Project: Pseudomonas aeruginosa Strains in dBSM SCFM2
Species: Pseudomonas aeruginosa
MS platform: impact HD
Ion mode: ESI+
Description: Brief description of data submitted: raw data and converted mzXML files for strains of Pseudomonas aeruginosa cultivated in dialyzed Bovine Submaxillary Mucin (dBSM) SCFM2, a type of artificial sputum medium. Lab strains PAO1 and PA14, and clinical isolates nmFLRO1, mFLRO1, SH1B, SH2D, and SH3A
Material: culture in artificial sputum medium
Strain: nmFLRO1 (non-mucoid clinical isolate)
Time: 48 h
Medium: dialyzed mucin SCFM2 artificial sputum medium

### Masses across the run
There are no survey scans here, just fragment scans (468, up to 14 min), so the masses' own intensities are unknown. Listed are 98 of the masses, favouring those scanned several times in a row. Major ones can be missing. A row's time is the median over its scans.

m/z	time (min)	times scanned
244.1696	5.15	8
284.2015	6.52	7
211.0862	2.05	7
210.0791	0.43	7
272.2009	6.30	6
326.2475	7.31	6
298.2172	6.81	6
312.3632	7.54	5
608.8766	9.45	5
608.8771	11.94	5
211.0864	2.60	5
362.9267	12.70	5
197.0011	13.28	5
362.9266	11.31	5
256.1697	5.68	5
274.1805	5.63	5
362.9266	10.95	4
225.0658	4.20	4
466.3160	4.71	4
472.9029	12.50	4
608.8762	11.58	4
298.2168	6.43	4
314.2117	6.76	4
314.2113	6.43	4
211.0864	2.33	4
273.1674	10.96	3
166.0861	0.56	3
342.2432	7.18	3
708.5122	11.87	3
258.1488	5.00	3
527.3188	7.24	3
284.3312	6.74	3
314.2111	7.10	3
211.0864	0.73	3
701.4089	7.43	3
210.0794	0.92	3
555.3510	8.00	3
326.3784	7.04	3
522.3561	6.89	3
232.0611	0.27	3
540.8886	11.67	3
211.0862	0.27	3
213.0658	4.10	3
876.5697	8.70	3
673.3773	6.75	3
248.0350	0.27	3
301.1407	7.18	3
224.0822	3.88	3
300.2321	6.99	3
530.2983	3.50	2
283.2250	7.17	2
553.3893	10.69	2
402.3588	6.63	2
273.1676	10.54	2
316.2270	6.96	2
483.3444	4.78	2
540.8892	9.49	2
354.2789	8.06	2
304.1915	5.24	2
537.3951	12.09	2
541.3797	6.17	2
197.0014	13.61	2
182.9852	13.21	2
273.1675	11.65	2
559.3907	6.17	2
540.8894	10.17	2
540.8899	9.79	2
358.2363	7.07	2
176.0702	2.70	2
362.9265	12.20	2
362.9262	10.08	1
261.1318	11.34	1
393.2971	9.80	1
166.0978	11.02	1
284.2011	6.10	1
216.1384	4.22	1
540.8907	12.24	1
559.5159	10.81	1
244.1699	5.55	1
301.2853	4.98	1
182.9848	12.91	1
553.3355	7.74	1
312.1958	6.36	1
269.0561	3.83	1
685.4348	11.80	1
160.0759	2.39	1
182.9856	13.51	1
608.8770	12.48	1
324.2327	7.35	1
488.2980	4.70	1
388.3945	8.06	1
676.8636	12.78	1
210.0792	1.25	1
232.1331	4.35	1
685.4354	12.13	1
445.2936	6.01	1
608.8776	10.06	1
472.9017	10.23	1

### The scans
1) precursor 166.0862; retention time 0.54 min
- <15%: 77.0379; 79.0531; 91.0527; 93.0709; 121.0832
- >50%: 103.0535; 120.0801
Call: Neutral formula C9H11NO2 ([M+H]+); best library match Phenylalanine, SMILES NC(Cc1ccccc1)C(=O)O.
Annotated peaks: 120.0801 = C8H10N+ phenylalanine immonium; 103.0535 = C8H7+ (CH5NO2 lost); 79.0531 = C6H7+ (C3H5NO2 lost); 77.0379 = C6H5+ phenyl

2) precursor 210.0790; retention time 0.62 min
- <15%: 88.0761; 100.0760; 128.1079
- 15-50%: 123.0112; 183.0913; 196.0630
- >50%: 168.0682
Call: C7H15NO4S, seen as [M+H]+; assigned to 3[N-Morpholino]propane sulfonic acid, O=S(=O)(O)CCCN1CCOCC1. Class: Oxazinanes.
Chance of each structure for C7H15NO4S [M+H]+: 3[N-Morpholino]propane sulfonic acid, O=S(=O)(O)CCCN1CCOCC1 0.98; not listed 0.02
Annotated peaks: 196.0630 = C6H14NO4S+ (CH2 lost); 168.0682 = C5H14NO3S+ (C2H2O lost); 123.0112 = C3H7O3S+ (C4H9NO lost); 100.0760 = C5H10NO+ methylene-morpholinium; 88.0761 = C4H10NO+ (C3H6O3S lost)

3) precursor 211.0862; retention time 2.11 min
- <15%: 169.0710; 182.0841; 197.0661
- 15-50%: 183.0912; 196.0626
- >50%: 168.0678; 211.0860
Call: C13H10N2O, seen as [M+H]+. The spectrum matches Pyocyanin, Cn1c2cccc(=O)c-2nc2ccccc21 (MSI level 2).
Annotated peaks: 211.0860 = precursor; 196.0626 = C12H8N2O+•; 183.0912 = C12H11N2+ (CO lost); 168.0678 = C11H8N2+•

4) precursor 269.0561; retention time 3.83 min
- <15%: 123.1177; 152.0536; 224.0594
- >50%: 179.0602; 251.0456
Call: Likely Phenazine-1,6-dicarboxylic acid, O=C(O)c1cccc2nc3c(C(=O)O)cccc3nc12 or a close isomer (C14H8N2O4, [M+H]+).
Chance of each structure for C14H8N2O4 [M+H]+: Phenazine-1,6-dicarboxylic acid, O=C(O)c1cccc2nc3c(C(=O)O)cccc3nc12 0.35; phenazine-1,4-dicarboxylic acid, O=C(O)c1ccc(C(=O)O)c2nc3ccccc3nc12 0.07; phenazine-1,9-dicarboxylic acid, O=C(O)c1cccc2nc3cccc(C(=O)O)c3nc12 0.05; not listed 0.53
Annotated peaks: 179.0602 = C12H7N2+ (C2H2O4 lost)

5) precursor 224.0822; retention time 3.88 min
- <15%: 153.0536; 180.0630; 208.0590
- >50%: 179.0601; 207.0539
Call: C13H9N3O, seen as [M+H]+; assigned to phenazine-1-carboxamide, NC(=O)c1cccc2nc3ccccc3nc12.
Chance of each structure for C13H9N3O [M+H]+: phenazine-1-carboxamide, NC(=O)c1cccc2nc3ccccc3nc12 0.92; not listed 0.08
Annotated peaks: 207.0539 = C13H7N2O+ (NH3 lost); 179.0601 = C12H7N2+ (CH3NO lost)

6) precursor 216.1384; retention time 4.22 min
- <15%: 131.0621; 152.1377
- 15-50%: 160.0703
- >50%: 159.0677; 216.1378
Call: [M+H]+ of C14H17NO; best candidate, uncertain: Pseudane V, CCCCCc1cc(=O)c2ccccc2[nH]1.
Chance of each structure for C14H17NO [M+H]+: Pseudane V, CCCCCc1cc(=O)c2ccccc2[nH]1 0.65; 2-isopentylquinoline-4-one, CC(C)CCc1cc(=O)c2ccccc2[nH]1 0.12; not listed 0.23
Annotated peaks: 216.1378 = precursor; 159.0677 = C10H9NO+•

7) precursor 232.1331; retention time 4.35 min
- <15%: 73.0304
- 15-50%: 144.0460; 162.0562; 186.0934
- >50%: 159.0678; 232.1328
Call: [M+H]+ of C14H17NO2; best candidate, uncertain: 1-hydroxy-2-pentylquinolin-4-one, CCCCCc1cc(=O)c2ccccc2n1O. Class: Quinolines and derivatives. A better scan would help confirm this.
Chance of each structure for C14H17NO2 [M+H]+: 1-hydroxy-2-pentylquinolin-4-one, CCCCCc1cc(=O)c2ccccc2n1O 0.53; not listed 0.47
Annotated peaks: 232.1328 = precursor; 159.0678 = C10H9NO+•

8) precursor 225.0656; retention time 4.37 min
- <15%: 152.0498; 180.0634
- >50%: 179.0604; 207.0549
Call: C13H8N2O2, seen as [M+H]+; assigned to phenazine-1-carboxylic acid, O=C(O)c1cccc2nc3ccccc3nc12. Class: Diazanaphthalenes.
Chance of each structure for C13H8N2O2 [M+H]+: phenazine-1-carboxylic acid, O=C(O)c1cccc2nc3ccccc3nc12 0.96; not listed 0.04
Annotated peaks: 207.0549 = C13H7N2O+ (H2O lost); 179.0604 = C12H7N2+ (CH2O2 lost); 152.0498 = C11H6N+ (C2H3NO2 lost)

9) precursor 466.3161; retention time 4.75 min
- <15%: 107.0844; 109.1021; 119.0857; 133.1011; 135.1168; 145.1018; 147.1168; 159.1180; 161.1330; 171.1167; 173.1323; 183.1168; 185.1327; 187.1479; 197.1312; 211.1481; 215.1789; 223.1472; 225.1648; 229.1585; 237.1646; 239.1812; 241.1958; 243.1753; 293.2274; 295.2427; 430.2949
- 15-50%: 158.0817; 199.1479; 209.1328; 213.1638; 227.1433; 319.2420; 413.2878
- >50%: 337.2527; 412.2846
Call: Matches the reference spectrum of glycocholic acid. Formula C26H43NO6, ion [M+H]+, structure CC(CCC(=O)NCC(=O)O)C1CCC2C3C(O)CC4CC(O)CCC4(C)C3CC(O)C12C.
Annotated peaks: 430.2949 = C26H40NO4+ (2 H2O lost); 412.2846 = C26H38NO3+ (3 H2O lost); 337.2527 = C24H33O+; 319.2420 = C24H31+; 229.1585 = C16H21O+; 223.1472 = C17H19+; 215.1789 = C16H23+; 213.1638 = C16H21+; 211.1481 = C16H19+; 199.1479 = C15H19+; 197.1312 = C15H17+; 183.1168 = C14H15+; 171.1167 = C13H15+; 147.1168 = C11H15+; 135.1168 = C10H15+; 133.1011 = C10H13+; 119.0857 = C9H11+; 107.0844 = C8H11+

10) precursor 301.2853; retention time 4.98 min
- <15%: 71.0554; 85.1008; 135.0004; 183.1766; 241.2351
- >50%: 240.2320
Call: Likely lauramidopropyl dimethylamine oxide, CCCCCCCCCCCC(=O)NCCC[N+](C)(C)[O-] or a close isomer (C17H36N2O2, [M+H]+).
Annotated peaks: 240.2320 = C15H30NO+ (C2H7NO lost); 85.1008 = C6H13+

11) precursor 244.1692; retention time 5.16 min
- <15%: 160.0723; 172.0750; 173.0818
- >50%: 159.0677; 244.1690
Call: C16H21NO, seen as [M+H]+; assigned to HHQ, CCCCCCCc1cc(=O)c2ccccc2[nH]1. Class: Quinolines and derivatives.
Chance of each structure for C16H21NO [M+H]+: HHQ, CCCCCCCc1cc(=O)c2ccccc2[nH]1 1.00; not listed 0.00
Annotated peaks: 244.1690 = precursor; 172.0750 = C11H10NO+ (C5H12 lost); 159.0677 = C10H9NO+•

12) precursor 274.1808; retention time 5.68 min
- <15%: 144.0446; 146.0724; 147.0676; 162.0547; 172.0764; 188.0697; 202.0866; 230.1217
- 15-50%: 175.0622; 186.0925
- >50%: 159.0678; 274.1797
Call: C17H24NO2+; most likely C17H23NO2 as [M+H]+. No structure assigned. Class: Quinolines and derivatives.
Chance of each structure for C17H23NO2 [M+H]+: 2-n-octyl-4-hydroxyquinoline N-oxide, CCCCCCCCc1cc(O)c2ccccc2[n+]1[O-] 0.48; 2-heptyl-1-methoxy-4(1H)-quinolinone, CCCCCCCc1cc(=O)c2ccccc2n1OC 0.05; not listed 0.47
Annotated peaks: 274.1797 = precursor; 188.0697 = C11H10NO2+ (C6H14 lost); 175.0622 = C10H9NO2+•; 162.0547 = C9H8NO2+ (C8H16 lost); 159.0678 = C10H9NO+•; 144.0446 = C9H6NO+ (C8H18O lost)

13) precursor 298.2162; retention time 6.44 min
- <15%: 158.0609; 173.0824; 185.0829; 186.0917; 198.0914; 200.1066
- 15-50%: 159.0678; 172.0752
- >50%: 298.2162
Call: Tentatively CCCCCCCCC=CCc1cc(=O)c2ccccc2[nH]1 or a related isomer (C20H27NO, [M+H]+).
Annotated peaks: 298.2162 = precursor; 200.1066 = C13H14NO+ (C7H14 lost); 198.0914 = C13H12NO+ (C7H16 lost); 173.0824 = C11H11NO+•; 172.0752 = C11H10NO+ (C9H18 lost); 159.0678 = C10H9NO+•

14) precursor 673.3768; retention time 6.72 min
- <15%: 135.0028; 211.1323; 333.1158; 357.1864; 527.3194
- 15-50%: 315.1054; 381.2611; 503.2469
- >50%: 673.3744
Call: Tentatively Rha-Rha-C10-C10, CCCCCCCC(CC(=O)O)OC(=O)CC(CCCCCCC)OC1OC(C)C(O)C(O)C1OC1OC(C)C(O)C(O)C1O or a related isomer (C32H58O13, [M+Na]+).
Annotated peaks: 673.3744 = precursor; 503.2469 = C24H39O11+; 357.1864 = C16H30NaO7+; 211.1323 = C12H19O3+

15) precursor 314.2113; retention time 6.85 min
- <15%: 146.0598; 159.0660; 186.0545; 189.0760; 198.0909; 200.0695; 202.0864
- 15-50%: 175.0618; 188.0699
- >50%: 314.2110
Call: Level 3: related to the [M+H]+ ion of a known compound, CCCCCCCCC=CCc1[nH]c2ccccc2c(=O)c1C, with +O -CH2 (+1.9793 Da). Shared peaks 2, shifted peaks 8. So [M+H]+ of C20H27NO2. Treat the relationship as a lead only.
Annotated peaks: 314.2110 = precursor; 202.0864 = C12H12NO2+ (C8H16 lost); 200.0695 = C12H10NO2+ (C8H18 lost); 198.0909 = C13H12NO+ (C7H16O lost); 188.0699 = C11H10NO2+ (C9H18 lost); 186.0545 = C11H8NO2+ (C9H20 lost); 175.0618 = C10H9NO2+•; 146.0598 = C9H8NO+ (C11H20O lost)

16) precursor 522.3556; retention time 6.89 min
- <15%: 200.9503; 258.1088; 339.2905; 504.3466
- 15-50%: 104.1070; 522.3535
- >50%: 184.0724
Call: lysophosphatidylcholine; LPC 18:1; C26H52NO7P; [M+H]+.
Annotated peaks: 522.3535 = precursor; 258.1088 = C8H21NO6P+; 184.0724 = C5H15NO4P+; 104.1070 = C5H14NO+

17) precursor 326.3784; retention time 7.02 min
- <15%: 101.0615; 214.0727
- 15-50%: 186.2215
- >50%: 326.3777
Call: Likely Didecyl-dimethylammonium, CCCCCCCCCC[N+](C)(C)CCCCCCCCCC or a close isomer (C22H48N, [M]+). Class: Organonitrogen compounds.
Annotated peaks: 326.3777 = precursor; 186.2215 = C12H28N+ (C10H20 lost)

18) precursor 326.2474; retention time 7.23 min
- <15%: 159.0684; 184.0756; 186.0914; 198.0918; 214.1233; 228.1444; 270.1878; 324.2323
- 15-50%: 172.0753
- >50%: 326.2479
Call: C22H32NO+; most likely C22H31NO as [M+H]+. No structure assigned.
Annotated peaks: 326.2479 = precursor; 186.0914 = C12H12NO+ (C10H20 lost); 184.0756 = C12H10NO+ (C10H22 lost); 172.0753 = C11H10NO+ (C11H22 lost)

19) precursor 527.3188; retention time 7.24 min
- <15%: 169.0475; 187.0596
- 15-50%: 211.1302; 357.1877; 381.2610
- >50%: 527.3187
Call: Likely Rha-C10-C10, CCCCCCCC(CC(=O)O)OC(=O)CC(CCCCCCC)OC1OC(C)C(O)C(O)C1O or a close isomer (C26H48O9, [M+Na]+).
Annotated peaks: 527.3187 = precursor; 211.1302 = C10H20NaO3+; 187.0596 = C8H11O5+

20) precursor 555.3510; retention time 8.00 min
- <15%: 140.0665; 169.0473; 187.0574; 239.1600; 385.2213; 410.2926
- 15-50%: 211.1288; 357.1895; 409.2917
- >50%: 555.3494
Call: Tentatively CCCCCCCCCC(CC(=O)O)OC(=O)CC(CCCCCCC)OC1OC(C)C(O)C(O)C1O or a related isomer (C28H52O9, [M+Na]+).
Chance of each structure for C28H52O9 [M+Na]+: CCCCCCCCCC(CC(=O)O)OC(=O)CC(CCCCCCC)OC1OC(C)C(O)C(O)C1O 0.40; CCCCCCCCCC(CC(=O)OC(CCCCCCC)CC(=O)O)OC1OC(C)C(O)C(O)C1O 0.15; not listed 0.45
Annotated peaks: 555.3494 = precursor; 409.2917 = C22H42NaO5+ (C6H10O4 lost); 385.2213 = C20H33O7+; 357.1895 = C18H29O7+; 239.1600 = C12H24NaO3+; 211.1288 = C10H20NaO3+; 187.0574 = C6H12NaO5+; 169.0473 = C6H10NaO4+

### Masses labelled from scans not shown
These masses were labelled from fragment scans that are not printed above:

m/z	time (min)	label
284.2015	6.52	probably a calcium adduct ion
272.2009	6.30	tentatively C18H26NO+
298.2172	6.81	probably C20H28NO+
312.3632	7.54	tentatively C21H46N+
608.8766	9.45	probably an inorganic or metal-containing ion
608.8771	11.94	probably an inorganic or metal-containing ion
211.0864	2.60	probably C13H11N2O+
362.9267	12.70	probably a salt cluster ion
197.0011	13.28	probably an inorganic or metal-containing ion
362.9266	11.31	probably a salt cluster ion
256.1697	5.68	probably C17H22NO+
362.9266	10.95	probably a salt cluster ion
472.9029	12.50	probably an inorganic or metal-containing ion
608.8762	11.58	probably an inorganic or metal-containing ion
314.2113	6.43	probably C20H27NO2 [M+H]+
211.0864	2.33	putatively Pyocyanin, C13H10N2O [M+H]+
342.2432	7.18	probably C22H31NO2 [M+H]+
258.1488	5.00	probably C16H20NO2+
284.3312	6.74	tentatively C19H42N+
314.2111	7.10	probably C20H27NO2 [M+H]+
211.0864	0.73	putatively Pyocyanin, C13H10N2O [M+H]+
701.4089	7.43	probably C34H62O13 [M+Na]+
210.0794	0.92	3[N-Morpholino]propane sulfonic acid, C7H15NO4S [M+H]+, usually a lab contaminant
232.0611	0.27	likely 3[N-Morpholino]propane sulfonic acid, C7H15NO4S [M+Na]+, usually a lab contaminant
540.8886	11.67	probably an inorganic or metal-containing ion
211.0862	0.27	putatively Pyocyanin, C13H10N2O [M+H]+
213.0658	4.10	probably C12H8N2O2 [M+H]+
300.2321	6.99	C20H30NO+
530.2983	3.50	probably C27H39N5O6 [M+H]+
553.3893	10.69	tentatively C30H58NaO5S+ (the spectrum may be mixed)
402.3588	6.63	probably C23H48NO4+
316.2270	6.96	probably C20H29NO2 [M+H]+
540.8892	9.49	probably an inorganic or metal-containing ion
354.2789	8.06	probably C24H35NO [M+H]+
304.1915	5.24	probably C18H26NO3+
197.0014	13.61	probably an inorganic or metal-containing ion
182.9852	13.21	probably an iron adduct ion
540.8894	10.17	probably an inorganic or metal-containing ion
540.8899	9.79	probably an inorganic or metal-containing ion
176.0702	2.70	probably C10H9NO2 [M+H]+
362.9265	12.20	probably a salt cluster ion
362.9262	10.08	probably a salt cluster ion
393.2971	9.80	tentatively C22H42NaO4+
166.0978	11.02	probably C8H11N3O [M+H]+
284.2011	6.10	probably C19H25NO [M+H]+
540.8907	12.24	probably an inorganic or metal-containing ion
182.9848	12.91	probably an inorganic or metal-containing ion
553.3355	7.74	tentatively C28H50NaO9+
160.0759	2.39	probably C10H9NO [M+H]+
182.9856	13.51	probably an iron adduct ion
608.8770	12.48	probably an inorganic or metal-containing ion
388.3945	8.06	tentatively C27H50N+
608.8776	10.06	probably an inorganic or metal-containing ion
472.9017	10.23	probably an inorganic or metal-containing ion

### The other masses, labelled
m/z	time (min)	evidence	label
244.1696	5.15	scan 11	HHQ, C16H21NO [M+H]+
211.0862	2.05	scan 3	putatively Pyocyanin, C13H10N2O [M+H]+
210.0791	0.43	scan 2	3[N-Morpholino]propane sulfonic acid, C7H15NO4S [M+H]+, usually a lab contaminant
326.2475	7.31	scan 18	probably C22H31NO [M+H]+
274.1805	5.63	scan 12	probably C17H23NO2 [M+H]+
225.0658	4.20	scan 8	phenazine-1-carboxylic acid, C13H8N2O2 [M+H]+
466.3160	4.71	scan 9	putatively glycocholic acid, C26H43NO6 [M+H]+
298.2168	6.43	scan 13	tentatively CCCCCCCCC=CCc1cc(=O)c2ccccc2[nH]1 or an isomer, C20H27NO [M+H]+
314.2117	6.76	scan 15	probably C20H27NO2 [M+H]+
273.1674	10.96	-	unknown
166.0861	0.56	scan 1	putatively Phenylalanine, C9H11NO2 [M+H]+
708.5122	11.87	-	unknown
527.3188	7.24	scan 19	likely Rha-C10-C10 or an isomer, C26H48O9 [M+Na]+
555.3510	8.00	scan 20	tentatively CCCCCCCCCC(CC(=O)O)OC(=O)CC(CCCCCCC)OC1OC(C)C(O)C(O)C1O or an isomer, C28H52O9 [M+Na]+
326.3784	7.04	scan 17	likely Didecyl-dimethylammonium or an isomer, C22H48N [M]+, usually a lab contaminant
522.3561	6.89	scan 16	LPC 18:1, C26H52NO7P [M+H]+
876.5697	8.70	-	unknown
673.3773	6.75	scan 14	tentatively Rha-Rha-C10-C10 or an isomer, C32H58O13 [M+Na]+
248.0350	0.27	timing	probably [M+K]+ of the molecule that gives 232.0611 (likely 3[N-Morpholino]propane sulfonic acid), usually a lab contaminant
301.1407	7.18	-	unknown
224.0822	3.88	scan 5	phenazine-1-carboxamide, C13H9N3O [M+H]+
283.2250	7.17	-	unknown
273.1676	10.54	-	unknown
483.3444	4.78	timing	probably [M+NH4]+ of the molecule that gives 466.3160 (putatively glycocholic acid)
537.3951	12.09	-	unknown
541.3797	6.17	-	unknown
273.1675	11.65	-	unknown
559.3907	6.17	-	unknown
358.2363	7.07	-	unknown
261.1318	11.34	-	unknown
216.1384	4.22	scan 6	tentatively Pseudane V, C14H17NO [M+H]+
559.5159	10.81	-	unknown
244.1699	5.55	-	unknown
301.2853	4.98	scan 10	likely lauramidopropyl dimethylamine oxide or an isomer, C17H36N2O2 [M+H]+, usually a lab contaminant
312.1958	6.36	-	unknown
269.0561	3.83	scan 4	likely Phenazine-1,6-dicarboxylic acid or an isomer, C14H8N2O4 [M+H]+
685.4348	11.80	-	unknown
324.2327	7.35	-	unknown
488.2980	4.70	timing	probably [M+Na]+ of the molecule that gives 466.3160 (putatively glycocholic acid)
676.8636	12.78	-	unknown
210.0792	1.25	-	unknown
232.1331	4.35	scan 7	tentatively 1-hydroxy-2-pentylquinolin-4-one, C14H17NO2 [M+H]+
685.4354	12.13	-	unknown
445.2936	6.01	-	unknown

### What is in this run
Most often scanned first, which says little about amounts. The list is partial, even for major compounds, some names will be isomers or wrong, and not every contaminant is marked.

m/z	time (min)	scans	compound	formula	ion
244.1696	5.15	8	HHQ	C16H21NO	[M+H]+
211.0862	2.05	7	putatively Pyocyanin	C13H10N2O	[M+H]+
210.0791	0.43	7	3[N-Morpholino]propane sulfonic acid, usually a lab contaminant	C7H15NO4S	[M+H]+
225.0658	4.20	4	phenazine-1-carboxylic acid	C13H8N2O2	[M+H]+
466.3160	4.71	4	putatively glycocholic acid	C26H43NO6	[M+H]+
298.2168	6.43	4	tentatively CCCCCCCCC=CCc1cc(=O)c2ccccc2[nH]1 or an isomer	C20H27NO	[M+H]+
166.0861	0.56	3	putatively Phenylalanine	C9H11NO2	[M+H]+
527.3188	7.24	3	likely Rha-C10-C10 or an isomer	C26H48O9	[M+Na]+
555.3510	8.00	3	tentatively CCCCCCCCCC(CC(=O)O)OC(=O)CC(CCCCCCC)OC1OC(C)C(O)C(O)C1O or an isomer	C28H52O9	[M+Na]+
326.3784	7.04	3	likely Didecyl-dimethylammonium or an isomer, usually a lab contaminant	C22H48N	[M]+
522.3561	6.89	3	LPC 18:1	C26H52NO7P	[M+H]+
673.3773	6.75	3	tentatively Rha-Rha-C10-C10 or an isomer	C32H58O13	[M+Na]+
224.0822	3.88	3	phenazine-1-carboxamide	C13H9N3O	[M+H]+
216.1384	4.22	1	tentatively Pseudane V	C14H17NO	[M+H]+
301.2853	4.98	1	likely lauramidopropyl dimethylamine oxide or an isomer, usually a lab contaminant	C17H36N2O2	[M+H]+
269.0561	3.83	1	likely Phenazine-1,6-dicarboxylic acid or an isomer	C14H8N2O4	[M+H]+
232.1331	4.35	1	tentatively 1-hydroxy-2-pentylquinolin-4-one	C14H17NO2	[M+H]+